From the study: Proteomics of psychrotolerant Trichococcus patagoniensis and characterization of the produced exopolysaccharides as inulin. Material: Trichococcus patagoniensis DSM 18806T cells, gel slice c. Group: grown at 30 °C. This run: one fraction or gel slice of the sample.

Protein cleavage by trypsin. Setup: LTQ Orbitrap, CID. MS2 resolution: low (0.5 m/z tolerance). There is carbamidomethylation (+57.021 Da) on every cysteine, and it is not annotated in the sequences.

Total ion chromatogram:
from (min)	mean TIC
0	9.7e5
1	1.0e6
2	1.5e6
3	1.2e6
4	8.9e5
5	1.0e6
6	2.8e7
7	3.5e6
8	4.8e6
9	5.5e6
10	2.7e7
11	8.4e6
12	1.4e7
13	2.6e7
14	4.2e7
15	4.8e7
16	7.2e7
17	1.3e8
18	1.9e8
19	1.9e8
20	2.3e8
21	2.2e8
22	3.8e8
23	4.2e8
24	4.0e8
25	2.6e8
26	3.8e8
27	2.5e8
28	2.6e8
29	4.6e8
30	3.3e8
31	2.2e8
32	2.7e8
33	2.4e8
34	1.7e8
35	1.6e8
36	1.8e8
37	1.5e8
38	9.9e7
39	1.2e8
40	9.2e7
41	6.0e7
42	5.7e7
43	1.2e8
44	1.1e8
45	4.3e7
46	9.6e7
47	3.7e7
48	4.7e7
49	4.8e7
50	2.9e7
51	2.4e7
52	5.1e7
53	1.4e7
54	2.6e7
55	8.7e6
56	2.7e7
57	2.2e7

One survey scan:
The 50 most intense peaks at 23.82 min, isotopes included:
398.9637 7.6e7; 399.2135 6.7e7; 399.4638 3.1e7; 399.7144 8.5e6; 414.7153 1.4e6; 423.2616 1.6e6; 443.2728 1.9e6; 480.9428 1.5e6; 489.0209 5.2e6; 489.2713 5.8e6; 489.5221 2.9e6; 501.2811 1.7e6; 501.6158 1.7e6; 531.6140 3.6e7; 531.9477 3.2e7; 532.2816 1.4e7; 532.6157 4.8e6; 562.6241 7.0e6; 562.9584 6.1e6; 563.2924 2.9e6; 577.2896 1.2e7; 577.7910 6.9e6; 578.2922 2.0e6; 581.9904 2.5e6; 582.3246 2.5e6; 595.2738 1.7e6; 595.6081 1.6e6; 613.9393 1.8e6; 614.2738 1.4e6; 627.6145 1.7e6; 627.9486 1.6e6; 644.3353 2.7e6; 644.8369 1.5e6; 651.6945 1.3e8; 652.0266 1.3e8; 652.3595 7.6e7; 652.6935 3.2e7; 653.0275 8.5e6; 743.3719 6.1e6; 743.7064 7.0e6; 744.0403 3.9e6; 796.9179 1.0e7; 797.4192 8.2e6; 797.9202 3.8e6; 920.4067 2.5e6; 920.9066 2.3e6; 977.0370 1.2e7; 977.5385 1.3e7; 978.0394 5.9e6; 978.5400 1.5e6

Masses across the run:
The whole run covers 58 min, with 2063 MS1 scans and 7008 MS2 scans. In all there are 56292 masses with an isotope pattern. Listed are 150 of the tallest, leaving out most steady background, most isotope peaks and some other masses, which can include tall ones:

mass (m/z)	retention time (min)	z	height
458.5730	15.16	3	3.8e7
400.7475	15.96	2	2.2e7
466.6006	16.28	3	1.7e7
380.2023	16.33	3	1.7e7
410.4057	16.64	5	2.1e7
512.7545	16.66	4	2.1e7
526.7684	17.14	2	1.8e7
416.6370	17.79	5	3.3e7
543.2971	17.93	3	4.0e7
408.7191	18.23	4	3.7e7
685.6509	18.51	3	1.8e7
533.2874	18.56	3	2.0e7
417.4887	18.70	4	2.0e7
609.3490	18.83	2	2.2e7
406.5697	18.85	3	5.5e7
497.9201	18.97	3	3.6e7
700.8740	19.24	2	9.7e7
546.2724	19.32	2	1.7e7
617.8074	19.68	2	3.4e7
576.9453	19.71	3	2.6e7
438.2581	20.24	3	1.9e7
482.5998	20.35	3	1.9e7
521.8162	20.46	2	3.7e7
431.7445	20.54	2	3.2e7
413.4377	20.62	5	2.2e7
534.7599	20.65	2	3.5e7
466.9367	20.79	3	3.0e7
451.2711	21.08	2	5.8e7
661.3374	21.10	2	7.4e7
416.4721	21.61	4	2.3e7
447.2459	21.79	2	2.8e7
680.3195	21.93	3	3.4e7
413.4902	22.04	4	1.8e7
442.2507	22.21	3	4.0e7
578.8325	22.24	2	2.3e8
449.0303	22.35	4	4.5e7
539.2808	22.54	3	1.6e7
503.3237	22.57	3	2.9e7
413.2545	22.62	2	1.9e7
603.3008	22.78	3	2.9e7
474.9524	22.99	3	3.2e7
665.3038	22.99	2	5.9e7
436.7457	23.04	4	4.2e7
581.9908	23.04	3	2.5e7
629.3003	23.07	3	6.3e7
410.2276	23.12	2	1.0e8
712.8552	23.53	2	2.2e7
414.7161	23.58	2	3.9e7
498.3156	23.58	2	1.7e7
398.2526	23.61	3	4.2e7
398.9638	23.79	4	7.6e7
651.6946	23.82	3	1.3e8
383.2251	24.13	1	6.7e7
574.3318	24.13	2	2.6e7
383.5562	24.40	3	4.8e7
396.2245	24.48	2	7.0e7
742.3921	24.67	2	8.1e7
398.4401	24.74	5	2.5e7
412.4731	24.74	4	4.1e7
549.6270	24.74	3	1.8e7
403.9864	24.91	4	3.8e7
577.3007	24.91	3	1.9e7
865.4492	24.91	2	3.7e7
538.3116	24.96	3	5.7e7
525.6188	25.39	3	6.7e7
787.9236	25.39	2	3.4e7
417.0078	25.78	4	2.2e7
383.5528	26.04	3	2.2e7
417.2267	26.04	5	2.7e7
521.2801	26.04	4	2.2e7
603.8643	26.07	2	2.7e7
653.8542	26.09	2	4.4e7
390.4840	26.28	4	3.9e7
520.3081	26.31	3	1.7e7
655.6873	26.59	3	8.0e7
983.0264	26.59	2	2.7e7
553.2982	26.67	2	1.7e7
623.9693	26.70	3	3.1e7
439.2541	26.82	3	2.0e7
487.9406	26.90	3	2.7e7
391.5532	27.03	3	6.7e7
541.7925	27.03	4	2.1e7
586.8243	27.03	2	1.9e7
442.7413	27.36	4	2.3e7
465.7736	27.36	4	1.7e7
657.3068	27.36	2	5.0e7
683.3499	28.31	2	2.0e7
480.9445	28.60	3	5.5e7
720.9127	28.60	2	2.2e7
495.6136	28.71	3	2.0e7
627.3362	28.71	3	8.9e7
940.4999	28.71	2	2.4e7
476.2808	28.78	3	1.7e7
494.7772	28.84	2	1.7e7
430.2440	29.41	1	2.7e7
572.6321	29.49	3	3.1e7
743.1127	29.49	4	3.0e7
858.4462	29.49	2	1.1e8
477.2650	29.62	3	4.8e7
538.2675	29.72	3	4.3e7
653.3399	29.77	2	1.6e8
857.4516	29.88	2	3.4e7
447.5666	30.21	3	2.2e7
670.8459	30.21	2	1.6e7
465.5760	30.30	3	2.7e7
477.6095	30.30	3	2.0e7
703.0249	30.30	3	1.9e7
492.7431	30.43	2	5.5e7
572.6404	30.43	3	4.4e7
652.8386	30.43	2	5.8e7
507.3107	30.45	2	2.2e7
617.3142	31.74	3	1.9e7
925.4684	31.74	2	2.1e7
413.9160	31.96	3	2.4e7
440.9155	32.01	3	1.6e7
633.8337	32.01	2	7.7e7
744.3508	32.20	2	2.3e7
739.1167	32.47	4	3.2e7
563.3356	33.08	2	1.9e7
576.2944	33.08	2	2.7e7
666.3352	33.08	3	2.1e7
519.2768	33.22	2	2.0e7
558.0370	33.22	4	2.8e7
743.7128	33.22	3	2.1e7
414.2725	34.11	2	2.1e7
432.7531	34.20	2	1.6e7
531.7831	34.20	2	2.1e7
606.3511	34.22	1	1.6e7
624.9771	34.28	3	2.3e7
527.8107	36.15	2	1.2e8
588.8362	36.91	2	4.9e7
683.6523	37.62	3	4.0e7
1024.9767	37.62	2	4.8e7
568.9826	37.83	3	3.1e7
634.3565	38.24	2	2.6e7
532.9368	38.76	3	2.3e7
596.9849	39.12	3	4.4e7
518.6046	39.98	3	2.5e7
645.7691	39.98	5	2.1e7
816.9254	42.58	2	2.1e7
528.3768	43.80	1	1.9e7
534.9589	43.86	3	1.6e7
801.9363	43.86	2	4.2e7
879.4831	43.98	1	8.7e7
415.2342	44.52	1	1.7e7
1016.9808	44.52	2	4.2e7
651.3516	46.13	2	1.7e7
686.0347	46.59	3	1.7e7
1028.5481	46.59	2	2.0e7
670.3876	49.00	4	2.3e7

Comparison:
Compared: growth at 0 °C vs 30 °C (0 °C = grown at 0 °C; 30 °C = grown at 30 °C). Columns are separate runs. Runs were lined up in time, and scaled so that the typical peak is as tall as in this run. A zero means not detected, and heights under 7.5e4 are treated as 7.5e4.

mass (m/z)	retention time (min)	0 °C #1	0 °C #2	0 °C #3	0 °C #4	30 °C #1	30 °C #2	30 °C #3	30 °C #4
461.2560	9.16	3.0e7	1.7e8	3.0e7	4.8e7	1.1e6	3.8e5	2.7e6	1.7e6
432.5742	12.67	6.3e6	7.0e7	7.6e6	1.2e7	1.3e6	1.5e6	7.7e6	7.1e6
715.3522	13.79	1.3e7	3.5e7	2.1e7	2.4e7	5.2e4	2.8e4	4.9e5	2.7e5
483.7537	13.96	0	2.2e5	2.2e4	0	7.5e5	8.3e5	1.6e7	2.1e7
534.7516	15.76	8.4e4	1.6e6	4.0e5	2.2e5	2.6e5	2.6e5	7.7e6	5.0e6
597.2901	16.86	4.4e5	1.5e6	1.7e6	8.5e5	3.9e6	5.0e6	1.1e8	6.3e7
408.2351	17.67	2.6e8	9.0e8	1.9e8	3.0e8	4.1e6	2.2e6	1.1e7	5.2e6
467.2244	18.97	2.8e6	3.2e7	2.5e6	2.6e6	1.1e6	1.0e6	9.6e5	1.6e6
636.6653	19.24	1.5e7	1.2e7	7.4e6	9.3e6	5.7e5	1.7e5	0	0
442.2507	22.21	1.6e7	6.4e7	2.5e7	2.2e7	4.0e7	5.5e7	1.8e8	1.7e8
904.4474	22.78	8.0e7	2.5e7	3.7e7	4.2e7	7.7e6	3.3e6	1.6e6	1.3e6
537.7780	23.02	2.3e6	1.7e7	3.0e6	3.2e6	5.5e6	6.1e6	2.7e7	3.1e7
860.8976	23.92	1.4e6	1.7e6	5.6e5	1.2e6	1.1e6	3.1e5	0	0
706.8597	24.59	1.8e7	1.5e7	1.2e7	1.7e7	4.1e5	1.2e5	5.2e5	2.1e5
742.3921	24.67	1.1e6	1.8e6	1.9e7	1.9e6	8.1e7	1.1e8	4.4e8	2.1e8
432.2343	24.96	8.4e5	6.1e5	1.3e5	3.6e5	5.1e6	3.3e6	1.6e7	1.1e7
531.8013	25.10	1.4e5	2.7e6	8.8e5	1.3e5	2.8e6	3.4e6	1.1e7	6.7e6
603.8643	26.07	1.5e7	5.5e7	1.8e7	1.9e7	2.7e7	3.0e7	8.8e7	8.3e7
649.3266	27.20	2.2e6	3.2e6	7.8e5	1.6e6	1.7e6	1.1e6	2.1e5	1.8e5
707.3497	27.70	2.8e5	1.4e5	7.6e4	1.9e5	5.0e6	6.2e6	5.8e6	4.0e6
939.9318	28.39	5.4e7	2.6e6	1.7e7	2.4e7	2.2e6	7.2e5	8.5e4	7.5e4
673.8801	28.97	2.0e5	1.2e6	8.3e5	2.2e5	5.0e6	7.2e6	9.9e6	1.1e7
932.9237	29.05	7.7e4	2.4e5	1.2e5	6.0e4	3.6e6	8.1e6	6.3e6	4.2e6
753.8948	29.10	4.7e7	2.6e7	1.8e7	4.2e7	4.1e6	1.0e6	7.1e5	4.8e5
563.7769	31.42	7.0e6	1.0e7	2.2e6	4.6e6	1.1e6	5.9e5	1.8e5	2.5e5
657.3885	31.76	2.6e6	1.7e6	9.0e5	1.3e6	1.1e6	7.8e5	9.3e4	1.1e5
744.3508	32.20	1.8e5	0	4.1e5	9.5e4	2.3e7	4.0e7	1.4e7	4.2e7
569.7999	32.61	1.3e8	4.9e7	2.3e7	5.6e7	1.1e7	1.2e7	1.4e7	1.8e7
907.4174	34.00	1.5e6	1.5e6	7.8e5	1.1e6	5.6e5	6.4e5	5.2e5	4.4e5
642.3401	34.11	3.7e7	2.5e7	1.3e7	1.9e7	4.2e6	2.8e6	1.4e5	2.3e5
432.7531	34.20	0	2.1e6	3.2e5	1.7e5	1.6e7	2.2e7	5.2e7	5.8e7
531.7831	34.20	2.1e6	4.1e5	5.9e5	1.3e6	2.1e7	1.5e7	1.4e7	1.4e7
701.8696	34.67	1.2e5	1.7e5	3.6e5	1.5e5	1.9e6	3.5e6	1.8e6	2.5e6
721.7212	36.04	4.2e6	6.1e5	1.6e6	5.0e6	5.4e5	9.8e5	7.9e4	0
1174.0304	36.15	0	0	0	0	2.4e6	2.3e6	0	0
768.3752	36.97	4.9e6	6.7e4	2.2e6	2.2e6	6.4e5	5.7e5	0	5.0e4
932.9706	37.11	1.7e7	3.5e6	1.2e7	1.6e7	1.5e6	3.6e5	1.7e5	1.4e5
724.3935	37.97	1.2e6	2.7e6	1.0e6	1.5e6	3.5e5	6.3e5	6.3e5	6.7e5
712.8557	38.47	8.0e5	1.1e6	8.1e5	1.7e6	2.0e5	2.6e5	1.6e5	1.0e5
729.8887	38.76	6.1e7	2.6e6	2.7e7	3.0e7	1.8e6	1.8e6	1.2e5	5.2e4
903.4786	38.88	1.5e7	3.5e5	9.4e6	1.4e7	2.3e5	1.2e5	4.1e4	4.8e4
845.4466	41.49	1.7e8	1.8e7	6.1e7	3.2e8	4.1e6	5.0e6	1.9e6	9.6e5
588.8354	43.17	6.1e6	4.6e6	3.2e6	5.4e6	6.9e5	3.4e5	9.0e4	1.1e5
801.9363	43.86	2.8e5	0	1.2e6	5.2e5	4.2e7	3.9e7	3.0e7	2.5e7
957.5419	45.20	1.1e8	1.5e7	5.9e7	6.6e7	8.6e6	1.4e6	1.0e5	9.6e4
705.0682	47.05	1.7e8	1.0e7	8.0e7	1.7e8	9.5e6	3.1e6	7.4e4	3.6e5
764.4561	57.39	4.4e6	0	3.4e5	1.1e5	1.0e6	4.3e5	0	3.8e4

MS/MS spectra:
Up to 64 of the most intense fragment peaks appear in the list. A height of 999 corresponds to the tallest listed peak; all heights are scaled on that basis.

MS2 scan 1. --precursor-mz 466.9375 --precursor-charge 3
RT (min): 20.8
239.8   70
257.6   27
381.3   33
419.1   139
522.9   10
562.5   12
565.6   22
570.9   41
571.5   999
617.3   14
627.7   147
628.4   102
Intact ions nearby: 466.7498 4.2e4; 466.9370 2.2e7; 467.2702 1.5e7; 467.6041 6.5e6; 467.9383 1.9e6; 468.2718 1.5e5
Matches:
* GSLPAGTVVGDGKIK, 0.90
From: PTS system mannose-specific EIIAB component (C8U37_10881, A0A2T5IL11)
Ion assignments:
  381.3 y(12)+++
  419.1 y(13)+++
  571.5 y(12)++
  627.7 y(13)++

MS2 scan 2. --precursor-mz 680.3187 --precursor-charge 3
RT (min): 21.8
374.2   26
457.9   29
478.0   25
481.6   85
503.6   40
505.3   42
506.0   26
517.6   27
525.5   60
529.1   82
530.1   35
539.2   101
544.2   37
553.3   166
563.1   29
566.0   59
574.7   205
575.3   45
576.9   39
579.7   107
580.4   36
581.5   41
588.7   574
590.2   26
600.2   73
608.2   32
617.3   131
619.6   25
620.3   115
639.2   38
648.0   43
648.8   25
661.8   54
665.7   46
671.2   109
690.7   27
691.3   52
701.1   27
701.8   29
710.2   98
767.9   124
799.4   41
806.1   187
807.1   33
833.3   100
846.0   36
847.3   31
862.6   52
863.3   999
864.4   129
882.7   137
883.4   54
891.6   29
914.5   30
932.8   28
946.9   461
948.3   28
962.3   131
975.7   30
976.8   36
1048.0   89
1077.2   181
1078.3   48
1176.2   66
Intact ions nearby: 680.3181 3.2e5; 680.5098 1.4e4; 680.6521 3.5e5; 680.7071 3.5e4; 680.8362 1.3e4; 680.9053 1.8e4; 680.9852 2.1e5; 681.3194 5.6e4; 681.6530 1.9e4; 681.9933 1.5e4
Matches:
* AKEAEAAGADYVGDADMVQK, 0.99
From: Large ribosomal subunit protein uL1 (rplA, A0A2T5IJB3)
Ion assignments:
  481.6 y(9)++
  505.3 y(4)
  529.1 b(5)
  530.1 b(5) iso1
  539.2 b(11)++
  563.1 y(10)++
  579.7 b(12)-H2O++
  588.7 b(12)++
  600.2 b(6)
  617.3 b(13)++
  620.3 y(5)
  671.2 b(7)
  691.3 y(6)
  710.2 b(15)++ or b(8)-H2O
  767.9 b(16)++
  799.4 b(9)
  806.1 y(7)
  807.1 y(7) iso1
  833.3 b(17)++
  863.3 y(8)
  864.4 y(8) iso1
  882.7 b(18)++
  946.9 b(19)++
  962.3 y(9)
  1077.2 b(11)
  1078.3 b(11) iso1

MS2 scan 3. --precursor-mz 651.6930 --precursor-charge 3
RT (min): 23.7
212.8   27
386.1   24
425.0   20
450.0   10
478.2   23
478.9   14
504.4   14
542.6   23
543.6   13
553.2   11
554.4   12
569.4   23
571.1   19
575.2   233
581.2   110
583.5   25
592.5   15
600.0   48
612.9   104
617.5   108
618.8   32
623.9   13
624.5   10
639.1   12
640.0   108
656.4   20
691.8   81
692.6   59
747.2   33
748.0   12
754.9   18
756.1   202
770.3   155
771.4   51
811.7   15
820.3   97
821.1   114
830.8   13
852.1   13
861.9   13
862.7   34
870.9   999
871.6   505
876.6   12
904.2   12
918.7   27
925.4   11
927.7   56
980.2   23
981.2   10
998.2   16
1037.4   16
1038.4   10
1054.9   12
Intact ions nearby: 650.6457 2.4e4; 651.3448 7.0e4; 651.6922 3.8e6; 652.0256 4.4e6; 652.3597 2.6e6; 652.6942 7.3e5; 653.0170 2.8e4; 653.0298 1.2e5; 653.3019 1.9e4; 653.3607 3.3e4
Matches:
* VLTEQALNEGKPANIVEK, 0.99
From: Elongation factor Ts (tsf, A0A2T5IK99)
Ion assignments:
  478.2 y(9)++
  575.2 y(16)-H2O+++
  581.2 y(16)+++
  583.5 b(11)-H2O++
  600.0 y(11)++
  612.9 y(17)-H2O+++
  618.8 y(17)+++
  691.8 y(13)++
  756.1 y(14)++
  770.3 y(7)
  771.4 y(7) iso1
  820.3 y(15)++
  870.9 y(16)++
  918.7 y(17)-H2O++
  927.7 y(17)++

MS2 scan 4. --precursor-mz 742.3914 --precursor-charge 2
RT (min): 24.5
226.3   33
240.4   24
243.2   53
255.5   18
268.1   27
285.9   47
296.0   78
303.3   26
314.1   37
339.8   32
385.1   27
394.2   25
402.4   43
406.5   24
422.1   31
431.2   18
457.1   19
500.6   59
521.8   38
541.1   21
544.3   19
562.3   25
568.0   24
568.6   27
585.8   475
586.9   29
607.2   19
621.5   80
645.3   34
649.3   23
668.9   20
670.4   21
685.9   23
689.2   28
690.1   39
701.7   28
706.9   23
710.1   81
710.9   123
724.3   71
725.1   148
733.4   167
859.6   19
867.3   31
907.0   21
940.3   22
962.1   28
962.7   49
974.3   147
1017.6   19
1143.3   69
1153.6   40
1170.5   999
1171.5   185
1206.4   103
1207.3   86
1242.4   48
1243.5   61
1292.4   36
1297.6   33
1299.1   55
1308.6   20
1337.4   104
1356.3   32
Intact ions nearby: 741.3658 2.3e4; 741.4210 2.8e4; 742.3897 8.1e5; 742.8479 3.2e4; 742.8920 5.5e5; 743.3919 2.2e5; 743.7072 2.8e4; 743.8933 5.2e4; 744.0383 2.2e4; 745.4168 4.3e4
Matches:
* ANGAPVDDVTIQGVK, 0.99
From: PTS system IID component (Man family) (C8U37_10883, A0A2T5IL09)
Ion assignments:
  296.0 b(4)-H2O
  314.1 b(4)
  394.2 b(5)-NH3
  431.2 y(4)
  544.3 y(5)
  585.8 y(11)++
  607.2 b(7)-H2O
  621.5 y(12)++
  645.3 y(6)
  706.9 y(14)++
  733.4 precursor-H2O++
  940.3 b(10)
  974.3 y(9)
  1170.5 y(11)
  1171.5 y(11) iso1
  1337.4 b(14)

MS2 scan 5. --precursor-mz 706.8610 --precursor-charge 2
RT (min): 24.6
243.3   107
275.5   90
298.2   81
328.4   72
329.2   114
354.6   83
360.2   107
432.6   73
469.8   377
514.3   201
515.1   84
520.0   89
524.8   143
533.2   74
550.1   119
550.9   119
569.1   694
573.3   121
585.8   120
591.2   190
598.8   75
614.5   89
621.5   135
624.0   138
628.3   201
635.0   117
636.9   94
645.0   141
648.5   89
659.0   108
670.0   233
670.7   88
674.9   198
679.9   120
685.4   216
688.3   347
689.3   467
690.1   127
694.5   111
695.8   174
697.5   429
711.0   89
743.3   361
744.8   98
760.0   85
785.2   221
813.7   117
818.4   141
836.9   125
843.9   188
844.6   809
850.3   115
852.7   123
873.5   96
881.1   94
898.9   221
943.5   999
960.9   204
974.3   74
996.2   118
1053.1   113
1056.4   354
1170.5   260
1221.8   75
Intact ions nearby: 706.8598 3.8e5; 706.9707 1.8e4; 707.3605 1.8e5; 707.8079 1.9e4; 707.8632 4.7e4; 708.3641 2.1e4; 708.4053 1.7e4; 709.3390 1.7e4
Matches:
* DAGLLVTDNPGNAR, 0.99
From: Aspartokinase (C8U37_105124, A0A2T5IN30)
Ion assignments:
  329.2 a(4)
  360.2 y(3)
  514.3 y(5)
  515.1 y(5) iso1
  569.1 b(6)
  628.3 y(6)
  697.5 precursor-H2O++
  743.3 y(7)
  785.2 b(8)
  844.6 y(8)
  943.5 y(9)
  996.2 b(10)
  1056.4 y(10)

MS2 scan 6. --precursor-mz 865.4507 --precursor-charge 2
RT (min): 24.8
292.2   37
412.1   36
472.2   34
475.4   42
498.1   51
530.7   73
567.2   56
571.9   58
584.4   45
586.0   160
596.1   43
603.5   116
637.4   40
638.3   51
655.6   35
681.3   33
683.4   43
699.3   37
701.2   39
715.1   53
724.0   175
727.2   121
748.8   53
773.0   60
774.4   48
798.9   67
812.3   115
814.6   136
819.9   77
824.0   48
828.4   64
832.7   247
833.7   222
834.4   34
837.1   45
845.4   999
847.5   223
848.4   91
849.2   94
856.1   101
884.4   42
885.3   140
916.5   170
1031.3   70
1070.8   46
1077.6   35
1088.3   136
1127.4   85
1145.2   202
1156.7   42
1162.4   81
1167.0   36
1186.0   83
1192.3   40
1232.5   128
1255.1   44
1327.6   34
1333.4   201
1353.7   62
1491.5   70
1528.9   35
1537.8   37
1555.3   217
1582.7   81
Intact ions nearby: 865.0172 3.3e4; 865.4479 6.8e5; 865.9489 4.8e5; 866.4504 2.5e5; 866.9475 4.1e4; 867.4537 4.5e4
Matches:
* IAVLTSGGDAPGM(ox)NAAIR, 0.99
From: ATP-dependent 6-phosphofructokinase (pfkA, A0A2T5ILH8)
Ion assignments:
  412.1 y(4)-H2O
  498.1 b(5)
  567.2 b(6)-H2O
  681.3 b(8)-H2O
  699.3 b(8)
  724.0 y(15)++
  828.4 y(8)-NH3
  845.4 y(8)
  885.3 b(10)
  916.5 y(9)
  1031.3 y(10)
  1088.3 y(11)
  1127.4 y(12)-H2O
  1145.2 y(12)
  1232.5 y(13)
  1333.4 y(14)
  1353.7 b(15)-H2O
  1537.8 b(17)-H2O

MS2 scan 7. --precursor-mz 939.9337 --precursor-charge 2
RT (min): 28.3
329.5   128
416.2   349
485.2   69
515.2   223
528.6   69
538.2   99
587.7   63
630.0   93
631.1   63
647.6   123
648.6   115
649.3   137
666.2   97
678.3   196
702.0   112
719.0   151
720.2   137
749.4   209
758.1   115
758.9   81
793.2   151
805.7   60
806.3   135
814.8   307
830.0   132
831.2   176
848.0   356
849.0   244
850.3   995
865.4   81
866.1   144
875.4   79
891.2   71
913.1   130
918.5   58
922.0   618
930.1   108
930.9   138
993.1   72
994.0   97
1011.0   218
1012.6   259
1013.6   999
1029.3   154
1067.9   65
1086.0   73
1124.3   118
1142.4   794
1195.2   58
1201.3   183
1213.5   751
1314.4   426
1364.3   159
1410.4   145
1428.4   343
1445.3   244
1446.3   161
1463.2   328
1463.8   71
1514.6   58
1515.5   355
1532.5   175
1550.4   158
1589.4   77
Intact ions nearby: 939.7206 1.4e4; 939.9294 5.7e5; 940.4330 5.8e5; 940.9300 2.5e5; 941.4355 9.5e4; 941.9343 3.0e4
Matches:
* YSISNTAEYGDYVSGPR, 0.99
From: Ketol-acid reductoisomerase (NADP(+)) (ilvC, A0A2T5IKW6)
Ion assignments:
  416.2 y(4)
  515.2 y(5)
  666.2 b(6)
  678.3 y(6)
  749.4 y(14)-H2O++
  758.1 y(14)++
  793.2 y(7)
  805.7 y(15)-H2O++
  814.8 y(15)++
  850.3 y(8)
  866.1 b(8)
  930.9 precursor-H2O++
  1013.6 y(9)
  1029.3 b(9)
  1124.3 y(10)-H2O
  1142.4 y(10)
  1195.2 y(11)-H2O
  1201.3 b(11)
  1213.5 y(11)
  1314.4 y(12)
  1364.3 b(12)
  1410.4 y(13)-H2O
  1428.4 y(13)
  1463.8 b(13)
  1515.5 y(14)
  1532.5 b(14)-H2O
  1550.4 b(14)
  1589.4 b(15)-H2O

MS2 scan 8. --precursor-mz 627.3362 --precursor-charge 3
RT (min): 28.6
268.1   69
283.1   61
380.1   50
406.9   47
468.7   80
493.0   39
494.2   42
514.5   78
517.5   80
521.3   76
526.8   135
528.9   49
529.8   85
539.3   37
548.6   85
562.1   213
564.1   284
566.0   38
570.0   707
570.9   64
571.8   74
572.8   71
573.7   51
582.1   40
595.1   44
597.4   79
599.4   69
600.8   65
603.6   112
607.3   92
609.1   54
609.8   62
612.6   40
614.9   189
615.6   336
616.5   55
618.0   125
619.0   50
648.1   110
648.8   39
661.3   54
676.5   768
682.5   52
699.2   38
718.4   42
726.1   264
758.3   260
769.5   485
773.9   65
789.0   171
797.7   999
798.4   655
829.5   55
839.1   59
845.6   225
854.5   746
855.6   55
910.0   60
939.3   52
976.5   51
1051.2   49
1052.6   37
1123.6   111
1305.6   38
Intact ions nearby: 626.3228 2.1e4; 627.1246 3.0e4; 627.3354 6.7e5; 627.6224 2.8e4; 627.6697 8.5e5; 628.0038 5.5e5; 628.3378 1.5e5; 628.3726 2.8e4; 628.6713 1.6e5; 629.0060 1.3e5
Matches:
* ATIGSVGNEQHELINIGK, 0.99
From: Large ribosomal subunit protein uL2 (rplB, A0A2T5IPC1)
Ion assignments:
  268.1 b(3)-H2O
  564.1 y(16)-H2O+++
  570.0 y(16)+++
  648.1 y(11)++
  676.5 y(12)++
  726.1 y(13)++
  769.5 y(14)++
  789.0 y(15)-H2O++
  797.7 y(15)++
  829.5 b(9)
  839.1 b(16)++
  845.6 y(16)-H2O++
  854.5 y(16)++

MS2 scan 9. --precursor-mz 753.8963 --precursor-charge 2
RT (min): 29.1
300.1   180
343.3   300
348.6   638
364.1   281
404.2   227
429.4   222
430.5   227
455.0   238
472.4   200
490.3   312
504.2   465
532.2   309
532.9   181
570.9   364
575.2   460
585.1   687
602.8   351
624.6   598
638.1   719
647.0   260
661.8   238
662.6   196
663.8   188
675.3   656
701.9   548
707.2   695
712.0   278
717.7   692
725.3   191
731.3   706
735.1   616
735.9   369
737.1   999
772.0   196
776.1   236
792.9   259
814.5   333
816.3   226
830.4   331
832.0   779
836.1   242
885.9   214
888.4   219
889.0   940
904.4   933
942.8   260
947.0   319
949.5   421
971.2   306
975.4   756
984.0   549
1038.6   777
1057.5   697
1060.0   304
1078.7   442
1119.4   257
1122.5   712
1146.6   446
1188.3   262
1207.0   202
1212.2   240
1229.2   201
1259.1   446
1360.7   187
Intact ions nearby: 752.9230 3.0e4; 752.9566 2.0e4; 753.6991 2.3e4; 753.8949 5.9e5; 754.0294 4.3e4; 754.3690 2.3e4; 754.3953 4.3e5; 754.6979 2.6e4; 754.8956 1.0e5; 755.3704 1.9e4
Matches:
* ALAEFAQTDLQATK, 0.99
From: Amino acid/amide ABC transporter substrate-binding protein (HAAT family) (C8U37_106109, A0A2T5IMD8)
Ion assignments:
  504.2 a(5)
  532.2 b(5)
  575.2 a(6)
  585.1 b(6)-H2O
  661.8 y(12)++
  675.3 y(6)
  731.3 b(7)
  904.4 y(8)
  975.4 y(9)
  1122.5 y(10)
  1360.7 b(13)

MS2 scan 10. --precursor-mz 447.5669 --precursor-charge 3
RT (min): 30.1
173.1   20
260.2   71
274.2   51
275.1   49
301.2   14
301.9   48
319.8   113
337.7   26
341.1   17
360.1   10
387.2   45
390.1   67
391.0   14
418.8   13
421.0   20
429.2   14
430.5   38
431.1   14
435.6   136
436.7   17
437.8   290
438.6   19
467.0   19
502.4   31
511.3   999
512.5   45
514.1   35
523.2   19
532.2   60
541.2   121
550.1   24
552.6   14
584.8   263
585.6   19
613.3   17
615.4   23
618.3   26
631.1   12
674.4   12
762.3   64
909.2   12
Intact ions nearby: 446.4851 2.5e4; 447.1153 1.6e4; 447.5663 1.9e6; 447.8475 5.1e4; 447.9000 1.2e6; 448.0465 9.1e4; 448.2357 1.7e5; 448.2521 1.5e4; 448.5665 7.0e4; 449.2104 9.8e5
Matches:
* DGFFTVNGKDIK, 0.99
From: Glyceraldehyde-3-phosphate dehydrogenase (C8U37_105161, A0A2T5IN64)
Ion assignments:
  173.1 b(2)
  260.2 y(2)
  319.8 b(3)
  337.7 y(6)++
  387.2 y(7)++
  437.8 y(8)++
  502.4 y(9)-H2O++
  511.3 y(9)++
  532.2 b(10)-H2O++
  541.2 b(10)++
  550.1 b(5)-H2O
  584.8 y(10)++

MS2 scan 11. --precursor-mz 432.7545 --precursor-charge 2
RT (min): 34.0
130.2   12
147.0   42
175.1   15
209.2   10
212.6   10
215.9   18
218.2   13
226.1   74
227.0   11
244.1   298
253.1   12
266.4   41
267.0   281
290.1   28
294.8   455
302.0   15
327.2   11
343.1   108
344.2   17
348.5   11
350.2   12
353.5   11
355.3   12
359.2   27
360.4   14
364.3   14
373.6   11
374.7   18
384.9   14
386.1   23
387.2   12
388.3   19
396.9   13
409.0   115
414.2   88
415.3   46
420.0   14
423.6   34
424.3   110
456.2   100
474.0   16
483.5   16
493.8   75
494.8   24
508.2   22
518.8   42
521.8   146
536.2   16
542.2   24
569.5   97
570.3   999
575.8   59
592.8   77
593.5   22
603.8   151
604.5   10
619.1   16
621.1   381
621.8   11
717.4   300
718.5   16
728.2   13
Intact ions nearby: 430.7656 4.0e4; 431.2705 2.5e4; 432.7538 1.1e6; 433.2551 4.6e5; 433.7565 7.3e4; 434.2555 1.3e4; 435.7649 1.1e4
Matches:
* FFNIVPK, 0.99
From: L-rhamnulose 1-phosphate aldolase (C8U37_110109, A0A2T5IK56)
Ion assignments:
  147.0 y(1)
  226.1 y(2)-H2O
  244.1 y(2)
  267.0 a(2)
  294.8 b(2)
  343.1 y(3)
  359.2 y(6)++
  409.0 b(3)
  423.6 precursor-H2O++
  456.2 y(4)
  570.3 y(5)
  621.1 b(5)
  717.4 y(6)
  718.5 y(6) iso1

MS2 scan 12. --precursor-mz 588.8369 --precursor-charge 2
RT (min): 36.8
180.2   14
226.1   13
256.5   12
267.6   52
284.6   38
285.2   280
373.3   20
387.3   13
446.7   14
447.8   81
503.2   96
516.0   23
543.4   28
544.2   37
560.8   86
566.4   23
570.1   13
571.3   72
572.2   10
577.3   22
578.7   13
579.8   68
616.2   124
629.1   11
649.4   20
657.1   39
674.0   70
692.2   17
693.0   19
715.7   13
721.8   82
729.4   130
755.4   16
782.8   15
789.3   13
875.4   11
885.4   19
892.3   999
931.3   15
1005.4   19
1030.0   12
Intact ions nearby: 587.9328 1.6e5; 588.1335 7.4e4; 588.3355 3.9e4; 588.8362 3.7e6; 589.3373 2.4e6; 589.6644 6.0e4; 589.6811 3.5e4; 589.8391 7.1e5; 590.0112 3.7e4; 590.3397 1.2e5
Matches:
* NGIYIIDLQK, 0.99
From: Small ribosomal subunit protein uS2 (rpsB, A0A2T5IKB4)
Ion assignments:
  285.2 b(3)
  447.8 b(4)
  503.2 y(4)
  544.2 b(5)-NH3
  560.8 b(5)
  579.8 precursor-H2O++
  616.2 y(5)
  657.1 b(6)-NH3
  674.0 b(6)
  729.4 y(6)
  892.3 y(7)

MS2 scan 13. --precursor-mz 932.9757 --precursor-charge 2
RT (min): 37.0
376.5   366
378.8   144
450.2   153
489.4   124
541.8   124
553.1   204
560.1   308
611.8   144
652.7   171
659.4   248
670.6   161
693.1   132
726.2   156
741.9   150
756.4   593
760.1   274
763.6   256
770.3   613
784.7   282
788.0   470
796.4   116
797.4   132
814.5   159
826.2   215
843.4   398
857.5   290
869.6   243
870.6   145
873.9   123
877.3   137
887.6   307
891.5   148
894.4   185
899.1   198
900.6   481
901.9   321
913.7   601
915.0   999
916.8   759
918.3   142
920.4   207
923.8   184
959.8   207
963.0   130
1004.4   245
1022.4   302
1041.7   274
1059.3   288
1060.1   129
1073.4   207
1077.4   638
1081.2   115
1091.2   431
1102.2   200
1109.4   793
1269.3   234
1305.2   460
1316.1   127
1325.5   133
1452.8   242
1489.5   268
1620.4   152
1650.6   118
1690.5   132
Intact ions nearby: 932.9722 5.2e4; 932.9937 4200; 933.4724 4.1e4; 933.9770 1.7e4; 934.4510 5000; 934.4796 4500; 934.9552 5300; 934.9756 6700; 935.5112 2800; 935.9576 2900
Matches:
* TIEESDLFSSPVAINSR, 0.99
From: Phosphoserine aminotransferase (serC, A0A2T5IN74)
Ion assignments:
  489.4 y(4)
  560.1 y(5) or b(5)
  659.4 y(6)
  756.4 y(7)
  760.1 a(7)
  770.3 b(7)-H2O
  788.0 b(7)
  826.2 y(8)-NH3 or y(15)++
  843.4 y(8)
  923.8 precursor-H2O++
  1004.4 b(9)-H2O
  1022.4 b(9)
  1077.4 y(10)
  1109.4 b(10)
  1305.2 y(12) or b(12)
  1489.5 b(14)
  1650.6 y(15)

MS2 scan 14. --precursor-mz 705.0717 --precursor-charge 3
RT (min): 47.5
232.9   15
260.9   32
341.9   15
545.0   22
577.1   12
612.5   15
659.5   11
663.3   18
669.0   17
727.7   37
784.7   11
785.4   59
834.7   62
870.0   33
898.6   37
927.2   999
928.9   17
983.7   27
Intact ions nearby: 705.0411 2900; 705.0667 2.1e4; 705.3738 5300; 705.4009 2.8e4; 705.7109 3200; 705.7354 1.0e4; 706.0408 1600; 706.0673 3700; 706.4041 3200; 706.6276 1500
Matches:
* FIGGAVDEPVRPFVAILGGAK, 0.90
From: Phosphoglycerate kinase (pgk, A0A2T5IN96)
Ion assignments:
  727.7 y(14)++
  785.4 y(15)++
  834.7 y(16)++
  870.0 y(17)++
  898.6 y(18)++
  927.2 y(19)++
  983.7 y(20)++

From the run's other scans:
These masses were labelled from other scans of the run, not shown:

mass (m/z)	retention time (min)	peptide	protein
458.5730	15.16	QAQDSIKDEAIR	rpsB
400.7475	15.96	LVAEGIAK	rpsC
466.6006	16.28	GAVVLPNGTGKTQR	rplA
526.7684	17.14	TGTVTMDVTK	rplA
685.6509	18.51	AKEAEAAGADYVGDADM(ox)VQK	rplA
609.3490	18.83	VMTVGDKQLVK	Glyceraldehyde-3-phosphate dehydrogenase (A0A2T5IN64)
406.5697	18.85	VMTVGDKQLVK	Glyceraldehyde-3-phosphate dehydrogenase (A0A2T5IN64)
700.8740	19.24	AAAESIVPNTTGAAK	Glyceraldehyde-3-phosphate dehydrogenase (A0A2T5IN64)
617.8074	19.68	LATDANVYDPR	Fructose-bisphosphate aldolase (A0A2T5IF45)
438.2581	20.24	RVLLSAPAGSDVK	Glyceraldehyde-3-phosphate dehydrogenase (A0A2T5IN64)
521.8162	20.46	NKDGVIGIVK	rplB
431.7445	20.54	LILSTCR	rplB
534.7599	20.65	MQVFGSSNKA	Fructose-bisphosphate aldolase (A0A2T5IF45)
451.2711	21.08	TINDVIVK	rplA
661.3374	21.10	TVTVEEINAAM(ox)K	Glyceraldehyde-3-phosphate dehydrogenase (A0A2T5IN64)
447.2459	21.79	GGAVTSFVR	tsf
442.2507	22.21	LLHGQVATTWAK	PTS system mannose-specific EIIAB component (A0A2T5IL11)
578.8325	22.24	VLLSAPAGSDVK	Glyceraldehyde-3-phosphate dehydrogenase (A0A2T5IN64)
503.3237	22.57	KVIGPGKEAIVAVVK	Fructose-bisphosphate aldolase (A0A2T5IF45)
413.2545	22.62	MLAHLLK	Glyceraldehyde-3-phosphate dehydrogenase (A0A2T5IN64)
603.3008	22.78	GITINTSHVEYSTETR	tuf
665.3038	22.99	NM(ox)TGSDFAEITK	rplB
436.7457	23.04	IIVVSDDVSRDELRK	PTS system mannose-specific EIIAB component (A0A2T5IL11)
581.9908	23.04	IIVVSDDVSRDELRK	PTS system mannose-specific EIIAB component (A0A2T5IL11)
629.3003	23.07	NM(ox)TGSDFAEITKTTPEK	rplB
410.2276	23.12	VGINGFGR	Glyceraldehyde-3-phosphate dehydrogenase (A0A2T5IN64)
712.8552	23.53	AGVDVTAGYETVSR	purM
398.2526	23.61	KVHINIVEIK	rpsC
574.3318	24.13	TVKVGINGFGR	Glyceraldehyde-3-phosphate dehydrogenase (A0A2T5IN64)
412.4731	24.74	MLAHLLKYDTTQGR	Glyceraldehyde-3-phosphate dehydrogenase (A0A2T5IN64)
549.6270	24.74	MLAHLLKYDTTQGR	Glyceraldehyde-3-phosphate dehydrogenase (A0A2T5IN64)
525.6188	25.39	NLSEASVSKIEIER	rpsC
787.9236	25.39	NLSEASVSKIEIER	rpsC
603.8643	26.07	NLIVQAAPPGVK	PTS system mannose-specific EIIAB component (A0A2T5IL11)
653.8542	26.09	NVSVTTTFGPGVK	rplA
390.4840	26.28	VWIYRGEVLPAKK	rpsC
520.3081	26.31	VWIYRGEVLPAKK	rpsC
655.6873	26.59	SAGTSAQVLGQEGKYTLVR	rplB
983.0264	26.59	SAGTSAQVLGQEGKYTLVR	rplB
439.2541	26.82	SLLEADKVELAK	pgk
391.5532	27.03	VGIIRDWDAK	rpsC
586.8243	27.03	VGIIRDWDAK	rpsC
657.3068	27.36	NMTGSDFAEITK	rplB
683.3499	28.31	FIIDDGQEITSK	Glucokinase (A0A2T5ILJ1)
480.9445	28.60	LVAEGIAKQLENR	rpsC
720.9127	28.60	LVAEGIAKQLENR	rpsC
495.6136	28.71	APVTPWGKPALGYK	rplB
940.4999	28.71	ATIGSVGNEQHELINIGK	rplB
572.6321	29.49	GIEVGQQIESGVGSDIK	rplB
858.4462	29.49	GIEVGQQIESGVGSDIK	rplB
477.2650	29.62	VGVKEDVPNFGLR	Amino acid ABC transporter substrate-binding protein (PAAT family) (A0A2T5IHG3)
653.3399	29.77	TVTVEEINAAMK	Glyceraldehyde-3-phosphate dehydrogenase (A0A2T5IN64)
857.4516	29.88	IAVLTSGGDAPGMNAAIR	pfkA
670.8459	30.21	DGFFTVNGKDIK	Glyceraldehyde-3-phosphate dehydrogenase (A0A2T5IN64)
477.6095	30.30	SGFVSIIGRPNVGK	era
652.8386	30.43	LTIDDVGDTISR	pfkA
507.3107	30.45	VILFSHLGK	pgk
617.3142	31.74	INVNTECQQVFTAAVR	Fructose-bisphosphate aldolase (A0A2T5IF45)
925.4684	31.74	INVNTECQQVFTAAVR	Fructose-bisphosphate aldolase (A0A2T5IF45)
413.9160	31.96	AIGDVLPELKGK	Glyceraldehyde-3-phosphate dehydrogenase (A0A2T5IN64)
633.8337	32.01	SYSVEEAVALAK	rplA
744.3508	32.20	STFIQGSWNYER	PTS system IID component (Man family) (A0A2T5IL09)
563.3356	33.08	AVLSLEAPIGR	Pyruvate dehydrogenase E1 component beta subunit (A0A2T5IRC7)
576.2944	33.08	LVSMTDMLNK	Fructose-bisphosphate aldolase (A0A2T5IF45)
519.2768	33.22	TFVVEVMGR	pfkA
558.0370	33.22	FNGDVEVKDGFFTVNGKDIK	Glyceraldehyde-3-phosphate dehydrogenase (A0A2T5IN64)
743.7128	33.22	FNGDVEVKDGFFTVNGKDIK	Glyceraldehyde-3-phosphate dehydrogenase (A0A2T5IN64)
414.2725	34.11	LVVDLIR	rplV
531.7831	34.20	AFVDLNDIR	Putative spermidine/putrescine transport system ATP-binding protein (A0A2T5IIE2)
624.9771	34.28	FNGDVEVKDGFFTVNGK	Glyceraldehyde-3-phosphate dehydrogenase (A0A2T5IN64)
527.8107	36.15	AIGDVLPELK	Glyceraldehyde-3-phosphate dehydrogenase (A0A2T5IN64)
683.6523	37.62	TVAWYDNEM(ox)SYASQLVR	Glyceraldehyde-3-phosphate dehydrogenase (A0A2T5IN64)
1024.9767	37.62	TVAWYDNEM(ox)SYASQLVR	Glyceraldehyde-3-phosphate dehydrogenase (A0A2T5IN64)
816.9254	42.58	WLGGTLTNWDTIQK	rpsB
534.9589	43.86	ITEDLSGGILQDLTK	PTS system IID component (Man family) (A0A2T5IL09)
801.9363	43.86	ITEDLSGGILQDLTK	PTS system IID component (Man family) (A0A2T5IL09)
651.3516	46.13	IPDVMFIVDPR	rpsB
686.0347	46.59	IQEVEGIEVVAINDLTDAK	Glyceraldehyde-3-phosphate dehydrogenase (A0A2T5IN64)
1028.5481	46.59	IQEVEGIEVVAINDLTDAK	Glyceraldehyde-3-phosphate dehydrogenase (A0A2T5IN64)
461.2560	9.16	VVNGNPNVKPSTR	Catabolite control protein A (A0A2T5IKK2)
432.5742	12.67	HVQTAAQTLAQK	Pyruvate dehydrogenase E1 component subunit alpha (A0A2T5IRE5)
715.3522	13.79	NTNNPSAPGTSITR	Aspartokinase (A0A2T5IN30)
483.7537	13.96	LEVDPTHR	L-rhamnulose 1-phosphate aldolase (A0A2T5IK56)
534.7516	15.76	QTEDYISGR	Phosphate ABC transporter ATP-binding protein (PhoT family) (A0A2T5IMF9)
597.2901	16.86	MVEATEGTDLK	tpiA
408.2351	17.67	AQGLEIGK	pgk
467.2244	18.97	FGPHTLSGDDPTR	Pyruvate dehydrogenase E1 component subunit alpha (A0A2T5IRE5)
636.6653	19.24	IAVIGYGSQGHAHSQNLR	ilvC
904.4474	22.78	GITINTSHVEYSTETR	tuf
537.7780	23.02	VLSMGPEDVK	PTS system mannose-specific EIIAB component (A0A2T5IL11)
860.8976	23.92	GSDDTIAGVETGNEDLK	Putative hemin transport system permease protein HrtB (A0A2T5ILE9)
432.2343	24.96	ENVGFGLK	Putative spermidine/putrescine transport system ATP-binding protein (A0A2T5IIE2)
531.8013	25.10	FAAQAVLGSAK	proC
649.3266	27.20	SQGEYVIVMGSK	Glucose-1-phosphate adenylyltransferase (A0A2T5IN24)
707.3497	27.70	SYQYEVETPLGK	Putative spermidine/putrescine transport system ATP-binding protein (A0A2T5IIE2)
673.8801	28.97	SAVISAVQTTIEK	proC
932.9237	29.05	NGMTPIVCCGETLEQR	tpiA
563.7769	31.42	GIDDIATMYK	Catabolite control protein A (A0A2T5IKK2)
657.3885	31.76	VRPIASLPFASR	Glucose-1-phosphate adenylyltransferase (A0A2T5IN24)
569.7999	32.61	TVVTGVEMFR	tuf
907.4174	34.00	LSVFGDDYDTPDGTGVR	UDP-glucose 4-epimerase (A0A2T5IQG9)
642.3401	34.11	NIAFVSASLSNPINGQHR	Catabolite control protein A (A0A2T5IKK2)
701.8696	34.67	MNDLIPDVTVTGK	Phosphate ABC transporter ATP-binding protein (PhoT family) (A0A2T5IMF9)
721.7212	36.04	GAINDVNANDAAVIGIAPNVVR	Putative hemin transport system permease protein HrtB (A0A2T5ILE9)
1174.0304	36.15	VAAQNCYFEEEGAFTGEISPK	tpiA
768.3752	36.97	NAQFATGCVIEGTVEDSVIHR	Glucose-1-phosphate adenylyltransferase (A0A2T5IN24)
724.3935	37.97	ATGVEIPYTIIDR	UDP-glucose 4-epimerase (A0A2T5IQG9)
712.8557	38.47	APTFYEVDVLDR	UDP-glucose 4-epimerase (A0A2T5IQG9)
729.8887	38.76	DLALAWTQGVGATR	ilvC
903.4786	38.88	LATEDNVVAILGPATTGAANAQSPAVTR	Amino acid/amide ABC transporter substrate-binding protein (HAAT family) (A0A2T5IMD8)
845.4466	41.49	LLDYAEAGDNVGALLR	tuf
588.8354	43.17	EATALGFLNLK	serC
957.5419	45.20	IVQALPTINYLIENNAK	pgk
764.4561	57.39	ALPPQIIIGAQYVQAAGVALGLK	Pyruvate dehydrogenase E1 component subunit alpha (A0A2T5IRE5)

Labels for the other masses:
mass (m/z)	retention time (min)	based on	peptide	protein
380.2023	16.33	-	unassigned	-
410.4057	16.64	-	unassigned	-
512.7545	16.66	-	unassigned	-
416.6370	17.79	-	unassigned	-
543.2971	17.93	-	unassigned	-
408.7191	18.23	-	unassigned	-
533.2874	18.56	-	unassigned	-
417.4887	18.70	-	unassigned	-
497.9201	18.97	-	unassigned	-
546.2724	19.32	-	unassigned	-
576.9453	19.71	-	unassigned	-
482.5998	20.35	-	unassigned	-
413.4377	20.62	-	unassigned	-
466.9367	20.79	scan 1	GSLPAGTVVGDGKIK	PTS system mannose-specific EIIAB component (A0A2T5IL11)
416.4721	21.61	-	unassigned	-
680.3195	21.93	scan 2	AKEAEAAGADYVGDADMVQK	rplA
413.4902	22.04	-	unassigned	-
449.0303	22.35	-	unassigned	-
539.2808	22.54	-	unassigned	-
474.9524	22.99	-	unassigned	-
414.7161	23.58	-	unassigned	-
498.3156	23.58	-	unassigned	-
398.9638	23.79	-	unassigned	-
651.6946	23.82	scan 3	VLTEQALNEGKPANIVEK	tsf
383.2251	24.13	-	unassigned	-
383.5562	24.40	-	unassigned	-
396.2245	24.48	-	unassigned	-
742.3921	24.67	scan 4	ANGAPVDDVTIQGVK	PTS system IID component (Man family) (A0A2T5IL09)
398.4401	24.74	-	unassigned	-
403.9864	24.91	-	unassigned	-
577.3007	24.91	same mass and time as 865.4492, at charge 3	IAVLTSGGDAPGM(ox)NAAIR	pfkA
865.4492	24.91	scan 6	IAVLTSGGDAPGM(ox)NAAIR	pfkA
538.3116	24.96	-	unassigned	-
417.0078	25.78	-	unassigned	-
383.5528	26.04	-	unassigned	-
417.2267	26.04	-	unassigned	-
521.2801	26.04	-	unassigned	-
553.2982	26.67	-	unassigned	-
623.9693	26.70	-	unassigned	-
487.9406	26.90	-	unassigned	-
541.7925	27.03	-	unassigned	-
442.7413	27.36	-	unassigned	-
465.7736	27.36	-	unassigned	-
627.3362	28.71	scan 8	ATIGSVGNEQHELINIGK	rplB
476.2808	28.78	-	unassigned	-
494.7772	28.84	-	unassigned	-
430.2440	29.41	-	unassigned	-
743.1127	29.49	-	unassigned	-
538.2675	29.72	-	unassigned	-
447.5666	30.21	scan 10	DGFFTVNGKDIK	Glyceraldehyde-3-phosphate dehydrogenase (A0A2T5IN64)
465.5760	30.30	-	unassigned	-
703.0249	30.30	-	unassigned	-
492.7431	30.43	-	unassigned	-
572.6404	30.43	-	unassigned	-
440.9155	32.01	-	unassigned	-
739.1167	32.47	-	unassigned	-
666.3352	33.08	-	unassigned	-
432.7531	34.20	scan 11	FFNIVPK	L-rhamnulose 1-phosphate aldolase (A0A2T5IK56)
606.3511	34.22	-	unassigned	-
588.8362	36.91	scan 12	NGIYIIDLQK	rpsB
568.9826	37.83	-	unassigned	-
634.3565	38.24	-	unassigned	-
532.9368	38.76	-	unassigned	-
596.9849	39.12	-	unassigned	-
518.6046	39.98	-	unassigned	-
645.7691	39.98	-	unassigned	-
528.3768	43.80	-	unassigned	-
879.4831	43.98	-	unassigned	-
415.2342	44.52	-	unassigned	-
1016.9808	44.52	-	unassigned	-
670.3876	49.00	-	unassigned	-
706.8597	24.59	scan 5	DAGLLVTDNPGNAR	Aspartokinase (A0A2T5IN30)
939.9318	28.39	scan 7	YSISNTAEYGDYVSGPR	ilvC
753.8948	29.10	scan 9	ALAEFAQTDLQATK	Amino acid/amide ABC transporter substrate-binding protein (HAAT family) (A0A2T5IMD8)
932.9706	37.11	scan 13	TIEESDLFSSPVAINSR	serC
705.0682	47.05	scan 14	FIGGAVDEPVRPFVAILGGAK	pgk

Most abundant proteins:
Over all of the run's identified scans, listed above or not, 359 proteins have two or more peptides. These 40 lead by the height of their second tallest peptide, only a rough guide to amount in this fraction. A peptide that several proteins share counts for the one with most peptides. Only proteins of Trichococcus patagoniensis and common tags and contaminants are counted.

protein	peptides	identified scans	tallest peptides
Glyceraldehyde-3-phosphate dehydrogenase (C8U37_105161, A0A2T5IN64)	34	103	2.3e8 1.6e8 1.2e8
Large ribosomal subunit protein uL2 (rplB, A0A2T5IPC1)	39	70	1.1e8 8.9e7 8.0e7
Large ribosomal subunit protein uL1 (rplA, A0A2T5IJB3)	31	53	7.7e7 5.8e7 4.4e7
Small ribosomal subunit protein uS2 (rpsB, A0A2T5IKB4)	28	55	4.9e7 4.2e7 3.8e7
Small ribosomal subunit protein uS3 (rpsC, A0A2T5IP89)	26	44	6.7e7 4.2e7 2.2e7
PTS system IID component (Man family) (C8U37_10883, A0A2T5IL09)	8	17	8.1e7 4.2e7 2.3e7
ATP-dependent 6-phosphofructokinase (pfkA, A0A2T5ILH8)	30	41	5.8e7 3.7e7 2.0e7
Fructose-bisphosphate aldolase (C8U37_11733, A0A2T5IF45)	28	48	3.5e7 3.4e7 2.9e7
PTS system mannose-specific EIIAB component (C8U37_10881, A0A2T5IL11)	24	44	4.0e7 3.0e7 2.7e7
Elongation factor Ts (tsf, A0A2T5IK99)	35	66	1.3e8 2.8e7 2.3e7
Amino acid ABC transporter substrate-binding protein (PAAT family) (C8U37_11425, A0A2T5IHG3)	14	21	4.8e7 2.7e7 6.0e6
Phosphoglycerate kinase (pgk, A0A2T5IN96)	23	35	2.2e7 2.0e7 9.5e6
Ribose-phosphate pyrophosphokinase (prs, A0A2T5IPA8)	14	23	1.3e7 1.2e7 7.1e6
Elongation factor Tu (tuf, A0A2T5IP87)	24	39	4.5e7 1.1e7 1.0e7
Oligopeptide transport system permease protein (C8U37_10836, A0A2T5IKX8)	9	17	1.6e7 1.1e7 1.7e6
DNA-directed RNA polymerase subunit alpha (rpoA, A0A2T5IP77)	12	21	1.1e7 1.0e7 9.4e6
Phosphoribosylformylglycinamidine cyclo-ligase (purM, A0A2T5IIF6)	16	25	2.2e7 8.7e6 7.4e6
Formate acetyltransferase (C8U37_10827, A0A2T5IKY9)	26	43	9.8e6 8.6e6 8.1e6
Aspartate-semialdehyde dehydrogenase (asd, A0A2T5IRF1)	20	27	9.1e6 8.0e6 3.0e6
Purine operon repressor PurR (C8U37_10353, A0A2T5IPD0)	19	25	1.2e7 7.9e6 6.1e6
Phosphate ABC transporter ATP-binding protein (PhoT family) (C8U37_106145, A0A2T5IMF4)	10	11	8.4e6 7.7e6 1.4e6
Branched-chain-amino-acid aminotransferase (C8U37_1301, A0A2T5I8S7)	6	8	1.3e7 7.2e6 2.2e5
Large ribosomal subunit protein uL3 (rplC, A0A2T5IPA3)	16	25	1.8e7 6.4e6 3.1e6
Triosephosphate isomerase (tpiA, A0A2T5IN60)	16	26	1.2e7 6.1e6 4.2e6
GDP-mannose 4,6-dehydratase (gmd, A0A2T5IQ36)	13	19	1.1e7 5.6e6 1.8e6
Phosphoribosylaminoimidazole-succinocarboxamide synthase (purC, A0A2T5IIL1)	19	25	6.9e6 5.5e6 4.3e6
Phospho-2-dehydro-3-deoxyheptonate aldolase (C8U37_11281, A0A2T5IJ43)	10	11	1.2e7 5.2e6 3.3e6
Putative spermidine/putrescine transport system ATP-binding protein (C8U37_11316, A0A2T5IIE2)	10	12	2.1e7 5.1e6 5.0e6
GDP-L-fucose synthase (fcl, A0A2T5IQ35)	15	20	5.9e6 5.0e6 2.5e6
L-rhamnulose 1-phosphate aldolase (C8U37_110109, A0A2T5IK56)	9	12	1.6e7 5.0e6 4.3e6
Phosphate acetyltransferase (C8U37_12332, A0A2T5IBR3)	17	30	5.6e6 4.9e6 2.4e6
Aminotransferase (C8U37_10782, A0A2T5ILL0)	11	13	1.2e7 4.5e6 2.8e6
GTPase Era (era, A0A2T5IKB9)	8	10	2.0e7 4.4e6 4.0e6
Acetyl-coenzyme A carboxylase carboxyl transferase subunit beta (accD, A0A2T5IKG7)	15	20	7.6e6 4.3e6 3.0e6
Uridylate kinase (pyrH, A0A2T5IKA7)	9	11	4.4e6 4.2e6 8.5e5
Glutamine synthetase (C8U37_111101, A0A2T5IJL2)	13	19	8.1e6 4.1e6 3.3e6
Aldehyde-alcohol dehydrogenase (C8U37_1337, A0A2T5I843)	22	26	7.1e6 4.0e6 2.0e6
Small ribosomal subunit protein uS4 (rpsD, A0A2T5IR70)	11	14	5.7e6 4.0e6 3.4e6
3-oxoacyl-[acyl-carrier-protein] reductase (C8U37_10975, A0A2T5IKF3)	10	12	4.3e6 3.8e6 9.1e5
Probable manganese-dependent inorganic pyrophosphatase (ppaC, A0A2T5IKW1)	7	7	7.0e6 3.8e6 1.6e6

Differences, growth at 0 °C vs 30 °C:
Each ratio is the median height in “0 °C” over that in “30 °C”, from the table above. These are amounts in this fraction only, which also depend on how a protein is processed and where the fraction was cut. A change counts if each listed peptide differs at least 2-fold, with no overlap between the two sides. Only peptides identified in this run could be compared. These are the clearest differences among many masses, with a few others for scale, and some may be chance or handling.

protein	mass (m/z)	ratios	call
Aspartokinase (C8U37_105124, A0A2T5IN30)	706.8597, 715.3522	52, 130	more in 0 °C
Amino acid/amide ABC transporter substrate-binding protein (HAAT family) (C8U37_106109, A0A2T5IMD8)	753.8948, 903.4786	40, 120	more in 0 °C
Phosphoglycerate kinase (pgk, A0A2T5IN96)	705.0682, 957.5419, 408.2351	72, 83, 60	more in 0 °C
Ketol-acid reductoisomerase (NADP(+)) (ilvC, A0A2T5IKW6)	939.9318, 729.8887, 636.6653	51, 30, 87	more in 0 °C
Phosphoserine aminotransferase (serC, A0A2T5IN74)	932.9706, 588.8354	53, 22	more in 0 °C
Elongation factor Tu (tuf, A0A2T5IP87)	569.7999, 904.4474, 845.4466	4.04, 16, 38	more in 0 °C
Catabolite control protein A (C8U37_109115, A0A2T5IKK2)	642.3401, 461.2560, 563.7769	15, 28, 14	more in 0 °C
Putative hemin transport system permease protein HrtB (C8U37_1076, A0A2T5ILE9)	860.8976, 721.7212	6.8, 9.4	not clearly different
Glucose-1-phosphate adenylyltransferase (C8U37_105120, A0A2T5IN24)	649.3266, 657.3885, 768.3752	2.9, 3.4, 6.8	not clearly different
UDP-glucose 4-epimerase (C8U37_102143, A0A2T5IQG9)	907.4174, 724.3935, 712.8557	2.4, 2.1, 5.3	more in 0 °C
Pyruvate dehydrogenase E1 component subunit alpha (C8U37_101217, A0A2T5IRE5)	432.5742, 467.2244, 764.4561	2.3, 2.6, 0.89	not clearly different
PTS system mannose-specific EIIAB component (C8U37_10881, A0A2T5IL11)	442.2507, 603.8643, 537.7780	0.21, 0.33, 0.19	not clearly different
Phosphate ABC transporter ATP-binding protein (PhoT family) (C8U37_106144, A0A2T5IMF9)	701.8696, 534.7516	0.073, 0.12	not clearly different
Pyrroline-5-carboxylate reductase (proC, A0A2T5IQG6)	673.8801, 531.8013	0.061, 0.1	less in 0 °C
Putative spermidine/putrescine transport system ATP-binding protein (C8U37_11316, A0A2T5IIE2)	531.7831, 432.2343, 707.3497	0.065, 0.06, 0.031	less in 0 °C
Triosephosphate isomerase (tpiA, A0A2T5IN60)	597.2901, 932.9237, 1174.0304	0.035, 0.019, under 0.063	not clearly different
PTS system IID component (Man family) (C8U37_10883, A0A2T5IL09)	742.3921, 801.9363, 744.3508	0.012, 0.012, 0.0044	less in 0 °C
L-rhamnulose 1-phosphate aldolase (C8U37_110109, A0A2T5IK56)	432.7531, 483.7537	0.0066, under 0.0089	less in 0 °C